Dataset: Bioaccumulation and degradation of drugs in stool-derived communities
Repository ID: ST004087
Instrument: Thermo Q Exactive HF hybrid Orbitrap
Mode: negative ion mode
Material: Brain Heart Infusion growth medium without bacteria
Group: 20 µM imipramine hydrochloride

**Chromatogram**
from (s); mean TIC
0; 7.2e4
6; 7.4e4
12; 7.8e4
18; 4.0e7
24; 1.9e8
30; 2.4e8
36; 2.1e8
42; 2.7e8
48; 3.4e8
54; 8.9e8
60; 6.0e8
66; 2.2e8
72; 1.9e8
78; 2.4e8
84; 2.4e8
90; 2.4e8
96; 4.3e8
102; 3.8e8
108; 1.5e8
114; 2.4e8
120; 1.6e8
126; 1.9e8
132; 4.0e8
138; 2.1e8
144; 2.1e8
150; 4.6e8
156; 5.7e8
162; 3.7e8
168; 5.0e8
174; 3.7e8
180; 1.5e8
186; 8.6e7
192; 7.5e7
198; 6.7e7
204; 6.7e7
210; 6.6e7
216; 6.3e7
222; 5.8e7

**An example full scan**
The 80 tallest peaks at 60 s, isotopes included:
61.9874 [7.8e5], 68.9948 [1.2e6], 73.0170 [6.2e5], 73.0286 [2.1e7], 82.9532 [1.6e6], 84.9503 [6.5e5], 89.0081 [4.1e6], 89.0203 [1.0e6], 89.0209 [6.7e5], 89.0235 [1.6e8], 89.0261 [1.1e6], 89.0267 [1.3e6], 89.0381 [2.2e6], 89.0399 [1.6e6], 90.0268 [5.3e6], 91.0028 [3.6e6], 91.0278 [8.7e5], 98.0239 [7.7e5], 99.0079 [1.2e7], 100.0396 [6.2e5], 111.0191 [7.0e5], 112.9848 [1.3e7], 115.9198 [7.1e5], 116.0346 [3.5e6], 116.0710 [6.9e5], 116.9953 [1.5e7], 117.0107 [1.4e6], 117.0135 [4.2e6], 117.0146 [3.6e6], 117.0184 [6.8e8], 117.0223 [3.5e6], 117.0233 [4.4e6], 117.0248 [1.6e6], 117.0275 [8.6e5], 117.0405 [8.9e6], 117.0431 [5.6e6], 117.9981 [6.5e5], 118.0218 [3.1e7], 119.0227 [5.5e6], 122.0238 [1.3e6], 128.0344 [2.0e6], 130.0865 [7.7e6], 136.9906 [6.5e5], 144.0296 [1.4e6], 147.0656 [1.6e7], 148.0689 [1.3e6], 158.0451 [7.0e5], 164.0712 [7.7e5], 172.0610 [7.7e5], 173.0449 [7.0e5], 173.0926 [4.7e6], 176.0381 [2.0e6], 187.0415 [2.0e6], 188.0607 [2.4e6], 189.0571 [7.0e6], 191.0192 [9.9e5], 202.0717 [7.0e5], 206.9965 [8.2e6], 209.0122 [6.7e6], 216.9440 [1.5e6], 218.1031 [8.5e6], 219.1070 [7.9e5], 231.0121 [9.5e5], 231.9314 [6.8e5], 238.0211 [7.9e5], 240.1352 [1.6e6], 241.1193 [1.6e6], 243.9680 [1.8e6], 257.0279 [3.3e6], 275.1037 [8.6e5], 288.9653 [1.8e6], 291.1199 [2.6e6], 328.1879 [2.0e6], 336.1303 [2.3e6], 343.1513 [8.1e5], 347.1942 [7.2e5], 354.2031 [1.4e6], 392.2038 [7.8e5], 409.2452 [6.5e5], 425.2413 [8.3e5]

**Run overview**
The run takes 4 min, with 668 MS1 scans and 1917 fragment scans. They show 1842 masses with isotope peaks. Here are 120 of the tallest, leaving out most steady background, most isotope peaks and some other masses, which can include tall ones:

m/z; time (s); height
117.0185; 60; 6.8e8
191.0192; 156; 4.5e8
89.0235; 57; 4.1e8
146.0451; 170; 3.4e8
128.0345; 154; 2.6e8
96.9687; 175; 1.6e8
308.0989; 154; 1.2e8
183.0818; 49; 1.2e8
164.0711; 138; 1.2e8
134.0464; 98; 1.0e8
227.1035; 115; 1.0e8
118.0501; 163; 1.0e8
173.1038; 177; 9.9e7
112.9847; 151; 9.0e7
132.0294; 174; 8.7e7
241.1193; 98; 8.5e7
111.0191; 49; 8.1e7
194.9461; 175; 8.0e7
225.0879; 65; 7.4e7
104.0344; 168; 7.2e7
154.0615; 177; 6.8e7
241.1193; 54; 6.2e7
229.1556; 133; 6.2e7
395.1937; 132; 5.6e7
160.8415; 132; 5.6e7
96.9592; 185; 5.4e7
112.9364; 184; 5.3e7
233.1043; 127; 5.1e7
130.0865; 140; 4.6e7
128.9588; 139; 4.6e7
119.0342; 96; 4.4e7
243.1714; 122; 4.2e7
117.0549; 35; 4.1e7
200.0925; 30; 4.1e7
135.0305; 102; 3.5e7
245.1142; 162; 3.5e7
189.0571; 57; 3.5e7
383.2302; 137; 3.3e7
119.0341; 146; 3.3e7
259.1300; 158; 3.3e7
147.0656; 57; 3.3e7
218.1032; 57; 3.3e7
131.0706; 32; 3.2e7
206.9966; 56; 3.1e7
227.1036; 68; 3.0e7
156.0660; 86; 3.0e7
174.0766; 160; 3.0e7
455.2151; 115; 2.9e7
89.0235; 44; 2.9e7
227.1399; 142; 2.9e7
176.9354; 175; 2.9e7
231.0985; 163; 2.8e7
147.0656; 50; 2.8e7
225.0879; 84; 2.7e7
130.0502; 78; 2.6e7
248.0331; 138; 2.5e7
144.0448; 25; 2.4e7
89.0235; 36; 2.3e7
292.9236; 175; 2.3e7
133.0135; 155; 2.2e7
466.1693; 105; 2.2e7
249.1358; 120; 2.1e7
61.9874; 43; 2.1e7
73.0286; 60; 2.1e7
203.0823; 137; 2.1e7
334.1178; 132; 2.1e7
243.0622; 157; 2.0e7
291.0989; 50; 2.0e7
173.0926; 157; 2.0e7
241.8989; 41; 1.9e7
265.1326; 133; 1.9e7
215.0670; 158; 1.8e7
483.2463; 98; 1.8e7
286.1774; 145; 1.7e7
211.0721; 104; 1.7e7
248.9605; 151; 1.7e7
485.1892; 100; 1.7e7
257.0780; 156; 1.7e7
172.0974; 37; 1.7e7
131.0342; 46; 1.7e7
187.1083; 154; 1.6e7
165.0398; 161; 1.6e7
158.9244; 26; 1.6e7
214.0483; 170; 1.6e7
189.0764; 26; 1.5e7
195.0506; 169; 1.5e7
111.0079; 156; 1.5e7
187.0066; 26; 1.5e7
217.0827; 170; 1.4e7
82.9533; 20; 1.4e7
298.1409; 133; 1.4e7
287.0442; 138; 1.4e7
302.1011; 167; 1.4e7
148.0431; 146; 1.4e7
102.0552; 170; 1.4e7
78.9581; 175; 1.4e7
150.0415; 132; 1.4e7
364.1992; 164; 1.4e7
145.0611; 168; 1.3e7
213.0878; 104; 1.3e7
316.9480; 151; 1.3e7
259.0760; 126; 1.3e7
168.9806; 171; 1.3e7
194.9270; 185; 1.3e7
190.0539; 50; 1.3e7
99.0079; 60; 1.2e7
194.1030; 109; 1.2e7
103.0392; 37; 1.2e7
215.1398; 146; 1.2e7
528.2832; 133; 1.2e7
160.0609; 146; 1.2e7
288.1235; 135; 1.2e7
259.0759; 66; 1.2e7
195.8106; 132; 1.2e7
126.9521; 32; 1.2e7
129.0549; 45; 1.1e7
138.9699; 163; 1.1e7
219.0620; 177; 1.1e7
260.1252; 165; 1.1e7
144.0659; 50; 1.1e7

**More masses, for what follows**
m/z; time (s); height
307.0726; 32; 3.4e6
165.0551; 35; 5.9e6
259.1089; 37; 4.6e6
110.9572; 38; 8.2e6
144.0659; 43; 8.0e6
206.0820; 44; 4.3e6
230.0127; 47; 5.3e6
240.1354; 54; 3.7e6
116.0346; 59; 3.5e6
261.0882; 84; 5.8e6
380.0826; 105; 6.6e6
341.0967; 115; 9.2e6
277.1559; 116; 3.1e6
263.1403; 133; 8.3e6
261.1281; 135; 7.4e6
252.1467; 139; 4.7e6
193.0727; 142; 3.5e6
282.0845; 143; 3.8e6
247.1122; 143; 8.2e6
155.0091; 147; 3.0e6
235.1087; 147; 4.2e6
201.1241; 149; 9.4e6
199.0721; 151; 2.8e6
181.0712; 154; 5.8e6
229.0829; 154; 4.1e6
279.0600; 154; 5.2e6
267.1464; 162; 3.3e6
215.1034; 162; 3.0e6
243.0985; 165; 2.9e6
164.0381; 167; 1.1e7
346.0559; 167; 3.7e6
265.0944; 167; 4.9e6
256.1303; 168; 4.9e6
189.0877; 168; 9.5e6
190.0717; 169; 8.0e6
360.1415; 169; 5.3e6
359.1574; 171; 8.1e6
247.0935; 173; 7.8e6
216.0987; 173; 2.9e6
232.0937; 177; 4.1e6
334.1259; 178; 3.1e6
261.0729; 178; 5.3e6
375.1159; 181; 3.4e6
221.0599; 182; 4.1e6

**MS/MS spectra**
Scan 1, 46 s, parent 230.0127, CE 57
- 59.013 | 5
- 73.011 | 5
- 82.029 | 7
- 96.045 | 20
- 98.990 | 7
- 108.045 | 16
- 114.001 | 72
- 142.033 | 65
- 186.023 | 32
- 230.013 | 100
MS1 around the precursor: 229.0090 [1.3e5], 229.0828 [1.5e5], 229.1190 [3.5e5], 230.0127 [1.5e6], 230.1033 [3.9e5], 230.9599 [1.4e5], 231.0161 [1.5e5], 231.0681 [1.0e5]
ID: Tentatively O=C(O)C1CSC2(C(=O)O)CCC(=O)N12 (C8H9NO5S, [M-H]-).
Fragment ions:
59.013 C2H3O2-
73.011 C3H5S-
82.029 C4H4NO-
96.045 C5H6NO-
98.990 C4H3OS-
108.045 C6H6NO-
114.001 C4H4NOS-
142.033 C6H8NOS- (C2O4 lost)
186.023 C7H8NO3S- (CO2 lost)
230.013 C8H8NO5S- precursor
Structure candidates for C8H9NO5S [M-H]-, most likely first:
O=C(O)C1CSC2(C(=O)O)CCC(=O)N12, p=0.54
other, p=0.46

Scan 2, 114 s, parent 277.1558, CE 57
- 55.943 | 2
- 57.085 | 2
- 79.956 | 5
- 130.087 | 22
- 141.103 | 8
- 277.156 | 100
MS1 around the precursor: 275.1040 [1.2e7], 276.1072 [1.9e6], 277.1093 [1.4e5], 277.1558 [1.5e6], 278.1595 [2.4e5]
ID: [M-H]- of C15H22N2O3; a weak lead is H-Phe-Leu-OH, CC(C)CC(NC(=O)C(N)Cc1ccccc1)C(=O)O or something close to it. Likely class: Carboxylic acids and derivatives.
Fragment ions:
130.087 C6H12NO2-
141.103 C7H13N2O-
277.156 C15H21N2O3- precursor
Structure candidates for C15H22N2O3 [M-H]-, most likely first:
H-Phe-Leu-OH, CC(C)CC(NC(=O)C(N)Cc1ccccc1)C(=O)O, p=0.15
Phenylalanylisoleucine, CCC(C)C(NC(=O)C(N)Cc1ccccc1)C(=O)O, p=0.13
other, p=0.72

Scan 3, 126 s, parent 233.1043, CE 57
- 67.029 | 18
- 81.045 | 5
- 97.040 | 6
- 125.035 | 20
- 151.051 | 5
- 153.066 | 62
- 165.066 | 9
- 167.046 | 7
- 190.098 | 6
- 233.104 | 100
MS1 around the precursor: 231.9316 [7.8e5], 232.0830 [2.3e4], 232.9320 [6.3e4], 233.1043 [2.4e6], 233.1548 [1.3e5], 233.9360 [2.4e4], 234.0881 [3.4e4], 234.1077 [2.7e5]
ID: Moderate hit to Cyclo(his-pro), O=C1NC(Cc2cnc[nH]2)C(=O)N2CCCC12; C11H14N4O2 as [M-H]-. The formula is firmer than the structure. Compound class: Organic acids and derivatives > Carboxylic acids and derivatives.
Fragment ions:
67.029 C3H3N2-
81.045 C4H5N2-
97.040 C4H5N2O-
125.035 C5H5N2O2-
151.051 C7H7N2O2- (C4H6N2 lost)
153.066 C7H9N2O2- (C4H4N2 lost)
165.066 C8H9N2O2- (C3H4N2 lost)
190.098 C10H12N3O- (HNCO lost)
233.104 C11H13N4O2- precursor

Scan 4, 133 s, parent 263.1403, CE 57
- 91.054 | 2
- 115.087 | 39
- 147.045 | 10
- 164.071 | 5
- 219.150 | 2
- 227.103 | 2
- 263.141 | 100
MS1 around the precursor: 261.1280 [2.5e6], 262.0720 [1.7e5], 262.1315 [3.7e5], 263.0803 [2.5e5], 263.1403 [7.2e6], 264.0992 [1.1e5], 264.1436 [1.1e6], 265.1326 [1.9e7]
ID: Putatively Valylphenylalanine (C14H20N2O3, [M-H]-): CC(C)C(N)C(=O)NC(Cc1ccccc1)C(=O)O.
Fragment ions:
91.054 C7H7- (piece *Cc1ccccc1)
115.087 C5H11N2O- (piece *NC(=O)C(N)C(C)C)
147.045 C9H7O2- (piece *C(Cc1ccccc1)C(=O)O)
164.071 C9H10NO2- (piece *NC(Cc1ccccc1)C(=O)O)
219.150 C13H19N2O- (CO2 lost)
263.141 C14H19N2O3- precursor

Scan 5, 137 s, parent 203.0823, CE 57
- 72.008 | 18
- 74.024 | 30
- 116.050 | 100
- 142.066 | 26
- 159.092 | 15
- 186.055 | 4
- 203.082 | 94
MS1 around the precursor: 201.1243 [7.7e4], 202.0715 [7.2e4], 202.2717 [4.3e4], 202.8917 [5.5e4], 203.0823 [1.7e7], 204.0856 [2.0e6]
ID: [M-H]-, C11H12N2O2, NC(Cc1c[nH]c2ccccc12)C(=O)O, Tryptophan [level 2].
Fragment ions:
72.008 C2H2NO2-
74.024 C2H4NO2- glycinate
116.050 C8H6N- (piece *c1c[nH]c2ccccc12)
142.066 C10H8N- (CH3NO2 lost)
159.092 C10H11N2- (CO2 lost)
186.055 C11H8NO2- (NH3 lost)
203.082 C11H11N2O2- precursor

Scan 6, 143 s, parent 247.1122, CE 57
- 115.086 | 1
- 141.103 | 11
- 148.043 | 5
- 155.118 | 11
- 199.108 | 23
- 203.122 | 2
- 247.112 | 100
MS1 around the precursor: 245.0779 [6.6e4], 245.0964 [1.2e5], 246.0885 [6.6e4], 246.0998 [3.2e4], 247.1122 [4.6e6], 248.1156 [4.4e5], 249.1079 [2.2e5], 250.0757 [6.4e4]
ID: [M-H]- of C10H20N2O3S; probably CSCCC(NC(=O)C(N)C(C)C)C(=O)O or a near isomer. Likely class: Carboxylic acids and derivatives.
Fragment ions:
115.086 C5H11N2O-
141.103 C7H13N2O-
148.043 C5H10NO2S- (C5H9NO lost)
155.118 C8H15N2O- (C2H4O2S lost)
199.108 C9H15N2O3- (CH4S lost)
203.122 C9H19N2OS- (CO2 lost)
247.112 C10H19N2O3S- precursor

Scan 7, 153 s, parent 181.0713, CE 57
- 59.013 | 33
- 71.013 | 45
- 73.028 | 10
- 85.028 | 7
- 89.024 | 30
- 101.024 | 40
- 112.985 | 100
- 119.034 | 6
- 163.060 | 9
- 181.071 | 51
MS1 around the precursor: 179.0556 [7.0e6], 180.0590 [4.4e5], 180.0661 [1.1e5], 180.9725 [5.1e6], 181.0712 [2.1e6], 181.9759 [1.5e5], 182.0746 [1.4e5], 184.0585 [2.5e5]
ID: [M-H]- of C6H14O6; probably Mannitol, OCC(O)C(O)C(O)C(O)CO or a near isomer. Likely class: Organooxygen compounds. The spectrum may be mixed.
Fragment ions:
59.013 C2H3O2-
71.013 C3H3O2-
73.028 C3H5O2-
85.028 C4H5O2-
89.024 C3H5O3- (C3H8O3 lost)
101.024 C4H5O3-
119.034 C4H7O4- (C2H6O2 lost)
163.060 C6H11O5- (H2O lost)
181.071 C6H13O6- precursor

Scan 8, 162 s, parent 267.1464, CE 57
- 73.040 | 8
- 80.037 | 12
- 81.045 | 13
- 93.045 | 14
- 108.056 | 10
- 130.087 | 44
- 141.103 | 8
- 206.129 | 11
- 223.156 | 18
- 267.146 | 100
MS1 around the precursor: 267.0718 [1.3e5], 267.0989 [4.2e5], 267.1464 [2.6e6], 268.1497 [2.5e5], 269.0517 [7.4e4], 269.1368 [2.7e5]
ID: [M-H]- of C12H20N4O3; a weak lead is Histidinyl-Leucine, CC(C)CC(NC(=O)C(N)Cc1c[nH]cn1)C(=O)O or something close to it. Likely class: Carboxylic acids and derivatives.
Fragment ions:
73.040 C2H5N2O-
81.045 C4H5N2-
93.045 C5H5N2-
108.056 C5H6N3-
130.087 C6H12NO2-
141.103 C7H13N2O-
206.129 C11H16N3O- (CH3NO2 lost)
223.156 C11H19N4O- (CO2 lost)
267.146 C12H19N4O3- precursor
Structure candidates for C12H20N4O3 [M-H]-, most likely first:
Histidinyl-Leucine, CC(C)CC(NC(=O)C(N)Cc1c[nH]cn1)C(=O)O, p=0.26
Histidinyl-Isoleucine, CCC(C)C(NC(=O)C(N)Cc1c[nH]cn1)C(=O)O, p=0.16
other, p=0.58

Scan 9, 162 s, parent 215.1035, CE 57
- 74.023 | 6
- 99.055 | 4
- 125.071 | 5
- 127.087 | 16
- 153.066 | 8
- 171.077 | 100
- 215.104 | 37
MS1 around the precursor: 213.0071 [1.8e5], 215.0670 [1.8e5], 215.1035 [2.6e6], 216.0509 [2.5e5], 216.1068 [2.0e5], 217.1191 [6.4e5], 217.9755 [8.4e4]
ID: [M-H]- of C9H16N2O4; probably prolylthreonine, CC(O)C(NC(=O)C1CCCN1)C(=O)O or a near isomer. Likely class: Carboxylic acids and derivatives.
Fragment ions:
74.023 C2H4NO2-
99.055 C4H7N2O-
125.071 C6H9N2O- (C3H6O3 lost)
127.087 C6H11N2O- (C3H4O3 lost)
153.066 C7H9N2O2- (C2H6O2 lost)
171.077 C7H11N2O3- (C2H4O lost)
215.104 C9H15N2O4- precursor

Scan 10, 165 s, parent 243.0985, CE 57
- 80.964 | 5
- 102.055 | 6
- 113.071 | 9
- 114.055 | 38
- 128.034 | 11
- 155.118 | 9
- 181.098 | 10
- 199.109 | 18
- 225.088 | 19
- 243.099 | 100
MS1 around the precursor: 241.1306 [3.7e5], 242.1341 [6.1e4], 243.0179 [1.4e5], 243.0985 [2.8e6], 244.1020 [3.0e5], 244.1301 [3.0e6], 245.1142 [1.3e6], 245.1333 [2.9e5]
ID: [M-H]- of C10H16N2O5; a weak lead is Prolylglutamic acid, O=C(O)CCC(NC(=O)C1CCCN1)C(=O)O or something close to it. Likely class: Carboxylic acids and derivatives.
Fragment ions:
102.055 C4H8NO2-
113.071 C5H9N2O-
114.055 C5H8NO2-
128.034 C5H6NO3-
155.118 C8H15N2O- (C2O4 lost)
181.098 C9H13N2O2- (CH2O3 lost)
199.109 C9H15N2O3- (CO2 lost)
225.088 C10H13N2O4- (H2O lost)
243.099 C10H15N2O5- precursor

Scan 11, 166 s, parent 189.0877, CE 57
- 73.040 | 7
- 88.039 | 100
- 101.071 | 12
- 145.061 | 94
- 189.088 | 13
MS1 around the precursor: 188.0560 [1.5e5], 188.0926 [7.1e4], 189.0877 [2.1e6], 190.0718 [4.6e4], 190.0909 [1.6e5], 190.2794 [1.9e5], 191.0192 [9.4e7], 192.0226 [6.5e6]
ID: [M-H]- of C7H14N2O4; a weak lead is H-thr-ala-oh, CC(NC(=O)C(N)C(C)O)C(=O)O or something close to it. Likely class: Carboxylic acids and derivatives.
Fragment ions:
73.040 C2H5N2O-
88.039 C3H6NO2-
101.071 C4H9N2O- (C3H4O3 lost)
145.061 C5H9N2O3- (C2H4O lost)
189.088 C7H13N2O4- precursor

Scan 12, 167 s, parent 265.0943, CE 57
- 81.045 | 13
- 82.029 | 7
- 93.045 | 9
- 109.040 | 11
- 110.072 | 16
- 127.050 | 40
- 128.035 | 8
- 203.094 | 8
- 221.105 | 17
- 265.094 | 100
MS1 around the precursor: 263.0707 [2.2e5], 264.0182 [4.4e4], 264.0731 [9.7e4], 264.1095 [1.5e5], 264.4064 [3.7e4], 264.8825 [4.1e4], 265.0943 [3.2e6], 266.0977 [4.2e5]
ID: [M-H]- of C11H14N4O4; probably O=C1CCC(C(=O)NC(Cc2cnc[nH]2)C(=O)O)N1 or a near isomer. Likely class: Carboxylic acids and derivatives.
Fragment ions:
81.045 C4H5N2-
82.029 C4H4NO-
93.045 C5H5N2-
109.040 C5H5N2O-
110.072 C5H8N3-
127.050 C5H7N2O2-
128.035 C5H6NO3-
203.094 C10H11N4O- (CH2O3 lost)
221.105 C10H13N4O2- (CO2 lost)
265.094 C11H13N4O4- precursor

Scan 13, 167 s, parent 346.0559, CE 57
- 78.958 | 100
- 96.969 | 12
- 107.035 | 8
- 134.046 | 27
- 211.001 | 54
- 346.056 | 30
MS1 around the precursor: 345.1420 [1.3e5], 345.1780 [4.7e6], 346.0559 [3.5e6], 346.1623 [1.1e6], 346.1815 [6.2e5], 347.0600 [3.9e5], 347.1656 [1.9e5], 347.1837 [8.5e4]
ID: Neutral formula C10H14N5O7P ([M-H]-); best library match 3'-AMP, SMILES OCC1OC(n2cnc3c(N)ncnc32)C(O)C1OP(=O)(O)O. Class: Nucleosides, nucleotides, and analogues / Ribonucleoside 3'-phosphates.
Fragment ions:
78.958 O3P- metaphosphate
96.969 H2O4P- dihydrogen phosphate
346.056 C10H13N5O7P- precursor

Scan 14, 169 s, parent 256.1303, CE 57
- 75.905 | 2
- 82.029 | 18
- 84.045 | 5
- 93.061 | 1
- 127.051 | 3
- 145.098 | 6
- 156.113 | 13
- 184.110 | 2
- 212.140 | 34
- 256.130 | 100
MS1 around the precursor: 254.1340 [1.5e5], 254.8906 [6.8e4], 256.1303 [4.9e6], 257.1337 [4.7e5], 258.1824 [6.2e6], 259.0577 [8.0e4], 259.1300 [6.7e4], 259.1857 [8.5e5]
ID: [M-H]- of C11H19N3O4; probably PyroGlu-Lys, NCCCCC(NC(=O)C1CCC(=O)N1)C(=O)O or a near isomer. Likely class: Carboxylic acids and derivatives.
Fragment ions:
82.029 C4H4NO-
84.045 C4H6NO-
127.051 C5H7N2O2-
145.098 C6H13N2O2-
156.113 C7H14N3O-
212.140 C10H18N3O2- (CO2 lost)
256.130 C11H18N3O4- precursor

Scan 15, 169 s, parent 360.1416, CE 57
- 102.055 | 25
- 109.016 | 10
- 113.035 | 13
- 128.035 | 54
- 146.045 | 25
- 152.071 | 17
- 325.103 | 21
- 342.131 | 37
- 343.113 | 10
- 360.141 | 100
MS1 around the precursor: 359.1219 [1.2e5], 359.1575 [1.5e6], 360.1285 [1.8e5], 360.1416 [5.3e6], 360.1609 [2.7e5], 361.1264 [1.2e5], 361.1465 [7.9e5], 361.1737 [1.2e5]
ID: [M-H]- of C14H23N3O8; a weak lead is Asp-Val-Glu, CC(C)C(NC(=O)C(N)CC(=O)O)C(=O)NC(CCC(=O)O)C(=O)O or something close to it.
Fragment ions:
102.055 C4H8NO2-
113.035 C4H5N2O2-
128.035 C5H6NO3-
146.045 C5H8NO4-
152.071 C8H10NO2-
325.103 C14H17N2O7- (H2O + NH3 lost)
342.131 C14H20N3O7- (H2O lost)
343.113 C14H19N2O8- (NH3 lost)
360.141 C14H22N3O8- precursor

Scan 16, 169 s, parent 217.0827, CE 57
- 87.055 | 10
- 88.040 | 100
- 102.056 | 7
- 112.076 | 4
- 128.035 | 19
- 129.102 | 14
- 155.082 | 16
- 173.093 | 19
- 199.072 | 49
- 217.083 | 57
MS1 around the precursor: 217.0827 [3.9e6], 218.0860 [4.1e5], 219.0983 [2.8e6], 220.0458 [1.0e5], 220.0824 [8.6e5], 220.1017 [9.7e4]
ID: [M-H]- of C8H14N2O5; probably Alanine glutamate, CC(N)C(=O)NC(CCC(=O)O)C(=O)O or a near isomer. Likely class: Carboxylic acids and derivatives.
Fragment ions:
87.055 C3H7N2O-
88.040 C3H6NO2-
102.056 C4H8NO2-
128.035 C5H6NO3- (C3H7NO2 lost)
129.102 C6H13N2O- (C2O4 lost)
155.082 C7H11N2O2- (CH2O3 lost)
173.093 C7H13N2O3- (CO2 lost)
199.072 C8H11N2O4- (H2O lost)
217.083 C8H13N2O5- precursor

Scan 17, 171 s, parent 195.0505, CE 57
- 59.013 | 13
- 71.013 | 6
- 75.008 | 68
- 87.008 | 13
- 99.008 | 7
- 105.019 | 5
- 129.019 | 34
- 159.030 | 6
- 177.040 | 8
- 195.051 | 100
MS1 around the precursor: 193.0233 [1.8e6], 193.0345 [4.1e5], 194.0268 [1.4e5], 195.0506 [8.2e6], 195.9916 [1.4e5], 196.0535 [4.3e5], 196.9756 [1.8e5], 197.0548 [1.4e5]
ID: Formula C6H12O7, ion [M-H]-. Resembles Gluconic acid (O=C(O)C(O)C(O)C(O)C(O)CO) but not peak for peak; possibly an isomer.
Fragment ions:
59.013 C2H3O2-
71.013 C3H3O2-
75.008 C2H3O3-
87.008 C3H3O3-
99.008 C4H3O3-
129.019 C5H5O4-
159.030 C6H7O5- (2 H2O lost)
177.040 C6H9O6- (H2O lost)
195.051 C6H11O7- precursor

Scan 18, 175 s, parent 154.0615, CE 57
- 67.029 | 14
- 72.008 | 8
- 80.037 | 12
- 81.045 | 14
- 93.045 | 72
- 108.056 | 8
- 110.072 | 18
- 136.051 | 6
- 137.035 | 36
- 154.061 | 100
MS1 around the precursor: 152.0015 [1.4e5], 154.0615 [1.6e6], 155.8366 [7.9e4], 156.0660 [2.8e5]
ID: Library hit: histidine; C6H9N3O2; [M-H]-; C(c1cnc[nH]1)C(N)C(=O)O.
Fragment ions:
67.029 C3H3N2- (C3H5NO2 lost)
72.008 C2H2NO2- (C4H6N2 lost)
81.045 C4H5N2- (piece *Cc1cnc[nH]1)
93.045 C5H5N2- (CH3NO2 lost)
108.056 C5H6N3- (CH2O2 lost)
110.072 C5H8N3- (CO2 lost)
136.051 C6H6N3O- (H2O lost)
137.035 C6H5N2O2- (NH3 lost)
154.061 C6H8N3O2- precursor

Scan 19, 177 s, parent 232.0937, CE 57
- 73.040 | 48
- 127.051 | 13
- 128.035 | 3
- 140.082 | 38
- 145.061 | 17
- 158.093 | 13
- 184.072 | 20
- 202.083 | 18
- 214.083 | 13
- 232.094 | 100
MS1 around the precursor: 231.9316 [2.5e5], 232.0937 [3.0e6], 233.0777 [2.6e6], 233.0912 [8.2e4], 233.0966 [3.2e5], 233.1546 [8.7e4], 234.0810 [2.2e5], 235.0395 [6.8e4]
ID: [M-H]- of C8H15N3O5; a weak lead is Ser-Gln, NC(=O)CCC(NC(=O)C(N)CO)C(=O)O or something close to it. Likely class: Carboxylic acids and derivatives.
Fragment ions:
73.040 C2H5N2O-
127.051 C5H7N2O2-
128.035 C5H6NO3-
140.082 C6H10N3O- (C2H4O4 lost)
145.061 C5H9N2O3- (C3H5NO2 lost)
158.093 C6H12N3O2- (C2H2O3 lost)
184.072 C7H10N3O3- (CH4O2 lost)
202.083 C7H12N3O4- (CH2O lost)
214.083 C8H12N3O4- (H2O lost)
232.094 C8H14N3O5- precursor

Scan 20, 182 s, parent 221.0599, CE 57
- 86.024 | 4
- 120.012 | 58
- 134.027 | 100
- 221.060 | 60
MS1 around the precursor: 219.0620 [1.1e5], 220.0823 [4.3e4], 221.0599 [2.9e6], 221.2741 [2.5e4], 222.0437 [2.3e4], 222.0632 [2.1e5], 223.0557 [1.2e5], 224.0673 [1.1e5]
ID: C7H14N2O4S, seen as [M-H]-; assigned to Cystathionine, NC(CCSCC(N)C(=O)O)C(=O)O. Likely class: Carboxylic acids and derivatives.
Fragment ions:
86.024 C3H4NO2-
120.012 C3H6NO2S-
134.027 C4H8NO2S- (C3H5NO2 lost)
221.060 C7H13N2O4S- precursor
Structure candidates for C7H14N2O4S [M-H]-, most likely first:
Cystathionine, NC(CCSCC(N)C(=O)O)C(=O)O, p=0.96
other, p=0.04

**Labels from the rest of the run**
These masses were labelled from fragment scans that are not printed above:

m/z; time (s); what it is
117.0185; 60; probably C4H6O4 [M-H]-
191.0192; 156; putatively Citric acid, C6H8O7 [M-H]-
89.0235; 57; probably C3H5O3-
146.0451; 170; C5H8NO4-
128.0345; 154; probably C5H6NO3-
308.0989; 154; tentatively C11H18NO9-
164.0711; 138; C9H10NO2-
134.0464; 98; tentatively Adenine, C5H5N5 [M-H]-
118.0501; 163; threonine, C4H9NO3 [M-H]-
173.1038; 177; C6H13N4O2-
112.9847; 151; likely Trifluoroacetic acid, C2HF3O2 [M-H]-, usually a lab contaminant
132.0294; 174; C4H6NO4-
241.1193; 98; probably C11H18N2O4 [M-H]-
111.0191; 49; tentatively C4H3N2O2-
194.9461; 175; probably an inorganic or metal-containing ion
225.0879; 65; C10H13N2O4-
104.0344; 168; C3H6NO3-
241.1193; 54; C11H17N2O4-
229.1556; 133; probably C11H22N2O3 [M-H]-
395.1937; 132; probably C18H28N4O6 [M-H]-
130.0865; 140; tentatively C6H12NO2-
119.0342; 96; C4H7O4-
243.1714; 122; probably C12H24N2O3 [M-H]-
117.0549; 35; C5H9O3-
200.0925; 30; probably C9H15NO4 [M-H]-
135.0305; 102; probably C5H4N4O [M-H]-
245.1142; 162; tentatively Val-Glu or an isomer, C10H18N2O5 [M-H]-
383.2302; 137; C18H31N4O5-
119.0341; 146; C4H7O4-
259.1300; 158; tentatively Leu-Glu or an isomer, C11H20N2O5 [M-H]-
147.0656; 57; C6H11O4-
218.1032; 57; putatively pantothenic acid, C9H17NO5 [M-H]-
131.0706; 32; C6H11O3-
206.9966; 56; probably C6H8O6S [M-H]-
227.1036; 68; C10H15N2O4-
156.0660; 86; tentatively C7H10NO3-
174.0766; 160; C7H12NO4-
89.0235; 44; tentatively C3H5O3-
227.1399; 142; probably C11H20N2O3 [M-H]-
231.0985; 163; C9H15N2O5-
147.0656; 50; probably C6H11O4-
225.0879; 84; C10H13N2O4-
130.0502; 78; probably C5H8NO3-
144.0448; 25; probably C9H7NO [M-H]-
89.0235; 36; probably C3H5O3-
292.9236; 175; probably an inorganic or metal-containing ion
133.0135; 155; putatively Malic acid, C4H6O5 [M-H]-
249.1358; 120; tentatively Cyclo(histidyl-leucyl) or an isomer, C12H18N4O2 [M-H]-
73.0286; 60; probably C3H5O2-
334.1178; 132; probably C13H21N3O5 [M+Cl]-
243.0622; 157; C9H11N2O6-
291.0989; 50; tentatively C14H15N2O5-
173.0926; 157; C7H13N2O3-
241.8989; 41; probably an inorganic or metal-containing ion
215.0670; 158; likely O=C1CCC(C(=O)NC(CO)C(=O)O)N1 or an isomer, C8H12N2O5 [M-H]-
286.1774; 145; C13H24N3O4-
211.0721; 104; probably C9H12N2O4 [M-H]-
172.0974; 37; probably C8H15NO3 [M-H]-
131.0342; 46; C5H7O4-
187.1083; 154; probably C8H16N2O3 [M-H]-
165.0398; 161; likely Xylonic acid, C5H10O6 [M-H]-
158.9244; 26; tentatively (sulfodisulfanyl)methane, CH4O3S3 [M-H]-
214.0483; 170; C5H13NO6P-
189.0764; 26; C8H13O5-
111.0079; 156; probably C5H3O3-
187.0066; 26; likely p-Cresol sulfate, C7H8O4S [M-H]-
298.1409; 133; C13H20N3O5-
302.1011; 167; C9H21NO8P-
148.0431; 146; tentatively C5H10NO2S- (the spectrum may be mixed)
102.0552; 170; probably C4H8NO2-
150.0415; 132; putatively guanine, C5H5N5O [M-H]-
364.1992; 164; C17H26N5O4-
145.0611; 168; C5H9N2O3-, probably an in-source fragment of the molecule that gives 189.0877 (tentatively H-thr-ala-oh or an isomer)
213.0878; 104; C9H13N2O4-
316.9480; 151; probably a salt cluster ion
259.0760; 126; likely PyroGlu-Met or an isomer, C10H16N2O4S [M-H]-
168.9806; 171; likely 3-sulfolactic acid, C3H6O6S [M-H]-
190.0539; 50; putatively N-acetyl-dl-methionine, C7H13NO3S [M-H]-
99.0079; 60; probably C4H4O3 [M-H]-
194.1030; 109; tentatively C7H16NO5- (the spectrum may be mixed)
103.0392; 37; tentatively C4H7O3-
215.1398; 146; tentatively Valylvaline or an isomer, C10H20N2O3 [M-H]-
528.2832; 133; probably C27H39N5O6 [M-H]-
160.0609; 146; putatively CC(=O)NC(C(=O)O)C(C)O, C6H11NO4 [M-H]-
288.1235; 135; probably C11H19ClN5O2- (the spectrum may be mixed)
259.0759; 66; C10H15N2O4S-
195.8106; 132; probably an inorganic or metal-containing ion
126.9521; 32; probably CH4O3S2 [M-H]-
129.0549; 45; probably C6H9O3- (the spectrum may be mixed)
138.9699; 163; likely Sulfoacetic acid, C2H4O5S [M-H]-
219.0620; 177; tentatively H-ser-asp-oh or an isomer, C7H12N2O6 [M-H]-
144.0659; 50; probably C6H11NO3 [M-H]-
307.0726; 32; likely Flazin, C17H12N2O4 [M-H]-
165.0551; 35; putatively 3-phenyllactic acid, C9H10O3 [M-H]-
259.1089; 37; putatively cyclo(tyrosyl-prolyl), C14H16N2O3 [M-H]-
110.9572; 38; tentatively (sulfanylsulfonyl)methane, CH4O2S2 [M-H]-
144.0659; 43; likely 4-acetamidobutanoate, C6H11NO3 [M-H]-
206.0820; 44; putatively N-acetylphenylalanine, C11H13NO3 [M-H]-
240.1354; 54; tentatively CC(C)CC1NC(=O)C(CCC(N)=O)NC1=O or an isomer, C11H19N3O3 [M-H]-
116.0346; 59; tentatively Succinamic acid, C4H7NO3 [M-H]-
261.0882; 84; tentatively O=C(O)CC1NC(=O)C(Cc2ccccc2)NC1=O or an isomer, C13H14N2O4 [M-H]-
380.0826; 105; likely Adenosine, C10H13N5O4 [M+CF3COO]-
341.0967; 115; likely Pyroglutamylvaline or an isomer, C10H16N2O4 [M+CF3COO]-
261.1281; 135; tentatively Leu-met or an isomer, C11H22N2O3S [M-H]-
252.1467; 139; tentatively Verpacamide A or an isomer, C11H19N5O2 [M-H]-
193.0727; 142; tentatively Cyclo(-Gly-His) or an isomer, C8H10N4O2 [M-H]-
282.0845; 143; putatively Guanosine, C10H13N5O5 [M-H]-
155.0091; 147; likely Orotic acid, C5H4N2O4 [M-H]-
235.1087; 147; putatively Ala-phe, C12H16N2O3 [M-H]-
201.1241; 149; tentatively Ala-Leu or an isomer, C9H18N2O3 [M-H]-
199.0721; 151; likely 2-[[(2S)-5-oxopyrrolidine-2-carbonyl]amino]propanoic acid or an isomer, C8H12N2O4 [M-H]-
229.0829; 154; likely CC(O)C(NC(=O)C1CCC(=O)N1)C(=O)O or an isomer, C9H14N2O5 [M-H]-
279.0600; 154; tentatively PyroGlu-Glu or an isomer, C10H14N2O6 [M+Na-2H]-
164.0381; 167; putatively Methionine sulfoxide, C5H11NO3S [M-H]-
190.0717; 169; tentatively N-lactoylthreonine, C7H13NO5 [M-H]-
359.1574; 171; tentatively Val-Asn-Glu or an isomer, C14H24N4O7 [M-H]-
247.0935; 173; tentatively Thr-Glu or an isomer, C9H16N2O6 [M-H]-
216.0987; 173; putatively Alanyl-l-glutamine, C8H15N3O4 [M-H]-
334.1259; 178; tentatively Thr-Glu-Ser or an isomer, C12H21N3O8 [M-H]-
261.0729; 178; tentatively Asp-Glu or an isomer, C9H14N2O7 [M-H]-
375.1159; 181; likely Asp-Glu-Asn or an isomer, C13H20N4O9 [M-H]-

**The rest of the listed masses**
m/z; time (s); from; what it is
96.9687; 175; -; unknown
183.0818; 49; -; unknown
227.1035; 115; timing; probably [M-H]- of the molecule that gives 341.0967 (likely Pyroglutamylvaline or an isomer)
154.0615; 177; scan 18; putatively histidine, C6H9N3O2 [M-H]-
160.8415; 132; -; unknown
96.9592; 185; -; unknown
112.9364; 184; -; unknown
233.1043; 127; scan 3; tentatively Cyclo(his-pro) or an isomer, C11H14N4O2 [M-H]-
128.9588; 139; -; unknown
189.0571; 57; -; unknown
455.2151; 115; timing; probably [2M-H]- of the molecule that gives 341.0967 (likely Pyroglutamylvaline or an isomer)
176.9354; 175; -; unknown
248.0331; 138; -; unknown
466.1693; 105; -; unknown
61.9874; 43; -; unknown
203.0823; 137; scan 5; putatively Tryptophan, C11H12N2O2 [M-H]-
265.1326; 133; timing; probably [M+Cl]- of the molecule that gives 229.1556 (C11H22N2O3)
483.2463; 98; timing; probably [2M-H]- of the molecule that gives 241.1193 (C11H18N2O4)
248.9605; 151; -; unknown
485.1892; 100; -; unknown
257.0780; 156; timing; probably [M-H]- of the molecule that gives 279.0600 (tentatively PyroGlu-Glu or an isomer)
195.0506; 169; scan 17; tentatively Gluconic acid or an isomer, C6H12O7 [M-H]-
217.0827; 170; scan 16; likely Alanine glutamate or an isomer, C8H14N2O5 [M-H]-
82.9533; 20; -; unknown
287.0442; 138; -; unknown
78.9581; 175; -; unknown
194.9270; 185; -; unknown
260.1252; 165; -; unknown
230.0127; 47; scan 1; tentatively O=C(O)C1CSC2(C(=O)O)CCC(=O)N12, C8H9NO5S [M-H]-
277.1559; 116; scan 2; tentatively H-Phe-Leu-OH or an isomer, C15H22N2O3 [M-H]-
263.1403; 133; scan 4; putatively Valylphenylalanine, C14H20N2O3 [M-H]-
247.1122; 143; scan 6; likely CSCCC(NC(=O)C(N)C(C)C)C(=O)O or an isomer, C10H20N2O3S [M-H]-
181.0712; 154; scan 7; likely Mannitol or an isomer, C6H14O6 [M-H]- (the spectrum may be mixed)
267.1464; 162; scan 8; tentatively Histidinyl-Leucine or an isomer, C12H20N4O3 [M-H]-
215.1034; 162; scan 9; likely prolylthreonine or an isomer, C9H16N2O4 [M-H]-
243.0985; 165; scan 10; tentatively Prolylglutamic acid or an isomer, C10H16N2O5 [M-H]-
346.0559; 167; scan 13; putatively 3'-AMP, C10H14N5O7P [M-H]-
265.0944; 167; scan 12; likely O=C1CCC(C(=O)NC(Cc2cnc[nH]2)C(=O)O)N1 or an isomer, C11H14N4O4 [M-H]-
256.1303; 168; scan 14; likely PyroGlu-Lys or an isomer, C11H19N3O4 [M-H]-
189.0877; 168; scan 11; tentatively H-thr-ala-oh or an isomer, C7H14N2O4 [M-H]-
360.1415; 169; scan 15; tentatively Asp-Val-Glu or an isomer, C14H23N3O8 [M-H]-
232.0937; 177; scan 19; tentatively Ser-Gln or an isomer, C8H15N3O5 [M-H]-
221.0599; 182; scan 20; Cystathionine, C7H14N2O4S [M-H]-

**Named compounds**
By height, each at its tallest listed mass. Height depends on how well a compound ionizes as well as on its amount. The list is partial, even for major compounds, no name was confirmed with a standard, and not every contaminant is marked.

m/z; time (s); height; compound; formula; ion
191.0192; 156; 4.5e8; putatively Citric acid; C6H8O7; [M-H]-
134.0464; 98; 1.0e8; tentatively Adenine; C5H5N5; [M-H]-
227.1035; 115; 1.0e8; likely Pyroglutamylvaline or an isomer; C10H16N2O4; probably [M-H]-
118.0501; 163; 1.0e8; threonine; C4H9NO3; [M-H]-
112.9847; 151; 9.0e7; likely Trifluoroacetic acid, usually a lab contaminant; C2HF3O2; [M-H]-
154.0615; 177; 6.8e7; putatively histidine; C6H9N3O2; [M-H]-
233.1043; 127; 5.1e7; tentatively Cyclo(his-pro) or an isomer; C11H14N4O2; [M-H]-
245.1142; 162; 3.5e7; tentatively Val-Glu or an isomer; C10H18N2O5; [M-H]-
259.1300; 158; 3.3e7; tentatively Leu-Glu or an isomer; C11H20N2O5; [M-H]-
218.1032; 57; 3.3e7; putatively pantothenic acid; C9H17NO5; [M-H]-
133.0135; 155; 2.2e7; putatively Malic acid; C4H6O5; [M-H]-
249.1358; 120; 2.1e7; tentatively Cyclo(histidyl-leucyl) or an isomer; C12H18N4O2; [M-H]-
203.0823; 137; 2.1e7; putatively Tryptophan; C11H12N2O2; [M-H]-
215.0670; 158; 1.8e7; likely O=C1CCC(C(=O)NC(CO)C(=O)O)N1 or an isomer; C8H12N2O5; [M-H]-
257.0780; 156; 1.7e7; tentatively PyroGlu-Glu or an isomer; C10H14N2O6; probably [M-H]-
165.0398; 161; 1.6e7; likely Xylonic acid; C5H10O6; [M-H]-
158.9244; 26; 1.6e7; tentatively (sulfodisulfanyl)methane; CH4O3S3; [M-H]-
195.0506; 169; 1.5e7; tentatively Gluconic acid or an isomer; C6H12O7; [M-H]-
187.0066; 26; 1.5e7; likely p-Cresol sulfate; C7H8O4S; [M-H]-
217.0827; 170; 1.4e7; likely Alanine glutamate or an isomer; C8H14N2O5; [M-H]-
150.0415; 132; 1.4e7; putatively guanine; C5H5N5O; [M-H]-
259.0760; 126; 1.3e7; likely PyroGlu-Met or an isomer; C10H16N2O4S; [M-H]-
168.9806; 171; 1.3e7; likely 3-sulfolactic acid; C3H6O6S; [M-H]-
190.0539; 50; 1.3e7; putatively N-acetyl-dl-methionine; C7H13NO3S; [M-H]-
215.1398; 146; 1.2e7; tentatively Valylvaline or an isomer; C10H20N2O3; [M-H]-
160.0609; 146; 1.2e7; putatively CC(=O)NC(C(=O)O)C(C)O; C6H11NO4; [M-H]-
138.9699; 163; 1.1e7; likely Sulfoacetic acid; C2H4O5S; [M-H]-
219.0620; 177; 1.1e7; tentatively H-ser-asp-oh or an isomer; C7H12N2O6; [M-H]-
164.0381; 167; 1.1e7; putatively Methionine sulfoxide; C5H11NO3S; [M-H]-
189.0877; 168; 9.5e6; tentatively H-thr-ala-oh or an isomer; C7H14N2O4; [M-H]-
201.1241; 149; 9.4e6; tentatively Ala-Leu or an isomer; C9H18N2O3; [M-H]-
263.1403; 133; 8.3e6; putatively Valylphenylalanine; C14H20N2O3; [M-H]-
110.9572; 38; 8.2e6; tentatively (sulfanylsulfonyl)methane; CH4O2S2; [M-H]-
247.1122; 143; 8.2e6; likely CSCCC(NC(=O)C(N)C(C)C)C(=O)O or an isomer; C10H20N2O3S; [M-H]-
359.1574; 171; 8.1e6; tentatively Val-Asn-Glu or an isomer; C14H24N4O7; [M-H]-
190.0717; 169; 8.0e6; tentatively N-lactoylthreonine; C7H13NO5; [M-H]-
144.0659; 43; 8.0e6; likely 4-acetamidobutanoate; C6H11NO3; [M-H]-
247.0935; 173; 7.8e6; tentatively Thr-Glu or an isomer; C9H16N2O6; [M-H]-
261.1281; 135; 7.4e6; tentatively Leu-met or an isomer; C11H22N2O3S; [M-H]-
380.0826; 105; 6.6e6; likely Adenosine; C10H13N5O4; [M+CF3COO]-
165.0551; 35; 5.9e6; putatively 3-phenyllactic acid; C9H10O3; [M-H]-
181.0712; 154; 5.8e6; likely Mannitol or an isomer (the spectrum may be mixed); C6H14O6; [M-H]-
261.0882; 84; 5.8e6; tentatively O=C(O)CC1NC(=O)C(Cc2ccccc2)NC1=O or an isomer; C13H14N2O4; [M-H]-
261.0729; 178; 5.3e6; tentatively Asp-Glu or an isomer; C9H14N2O7; [M-H]-
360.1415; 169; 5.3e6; tentatively Asp-Val-Glu or an isomer; C14H23N3O8; [M-H]-
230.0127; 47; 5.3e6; tentatively O=C(O)C1CSC2(C(=O)O)CCC(=O)N12; C8H9NO5S; [M-H]-
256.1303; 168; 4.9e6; likely PyroGlu-Lys or an isomer; C11H19N3O4; [M-H]-
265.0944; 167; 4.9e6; likely O=C1CCC(C(=O)NC(Cc2cnc[nH]2)C(=O)O)N1 or an isomer; C11H14N4O4; [M-H]-
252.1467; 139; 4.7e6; tentatively Verpacamide A or an isomer; C11H19N5O2; [M-H]-
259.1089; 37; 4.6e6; putatively cyclo(tyrosyl-prolyl); C14H16N2O3; [M-H]-
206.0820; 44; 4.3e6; putatively N-acetylphenylalanine; C11H13NO3; [M-H]-
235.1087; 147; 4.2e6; putatively Ala-phe; C12H16N2O3; [M-H]-
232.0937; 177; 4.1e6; tentatively Ser-Gln or an isomer; C8H15N3O5; [M-H]-
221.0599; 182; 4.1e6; Cystathionine; C7H14N2O4S; [M-H]-
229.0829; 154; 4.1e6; likely CC(O)C(NC(=O)C1CCC(=O)N1)C(=O)O or an isomer; C9H14N2O5; [M-H]-
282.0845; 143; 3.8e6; putatively Guanosine; C10H13N5O5; [M-H]-
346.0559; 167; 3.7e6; putatively 3'-AMP; C10H14N5O7P; [M-H]-
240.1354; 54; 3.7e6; tentatively CC(C)CC1NC(=O)C(CCC(N)=O)NC1=O or an isomer; C11H19N3O3; [M-H]-
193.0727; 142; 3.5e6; tentatively Cyclo(-Gly-His) or an isomer; C8H10N4O2; [M-H]-
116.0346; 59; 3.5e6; tentatively Succinamic acid; C4H7NO3; [M-H]-
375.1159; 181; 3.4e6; likely Asp-Glu-Asn or an isomer; C13H20N4O9; [M-H]-
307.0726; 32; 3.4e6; likely Flazin; C17H12N2O4; [M-H]-
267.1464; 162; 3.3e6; tentatively Histidinyl-Leucine or an isomer; C12H20N4O3; [M-H]-
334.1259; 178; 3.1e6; tentatively Thr-Glu-Ser or an isomer; C12H21N3O8; [M-H]-
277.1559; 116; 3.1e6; tentatively H-Phe-Leu-OH or an isomer; C15H22N2O3; [M-H]-
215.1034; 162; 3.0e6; likely prolylthreonine or an isomer; C9H16N2O4; [M-H]-
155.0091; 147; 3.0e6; likely Orotic acid; C5H4N2O4; [M-H]-
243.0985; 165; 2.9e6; tentatively Prolylglutamic acid or an isomer; C10H16N2O5; [M-H]-
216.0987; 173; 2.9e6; putatively Alanyl-l-glutamine; C8H15N3O4; [M-H]-
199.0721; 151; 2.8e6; likely 2-[[(2S)-5-oxopyrrolidine-2-carbonyl]amino]propanoic acid or an isomer; C8H12N2O4; [M-H]-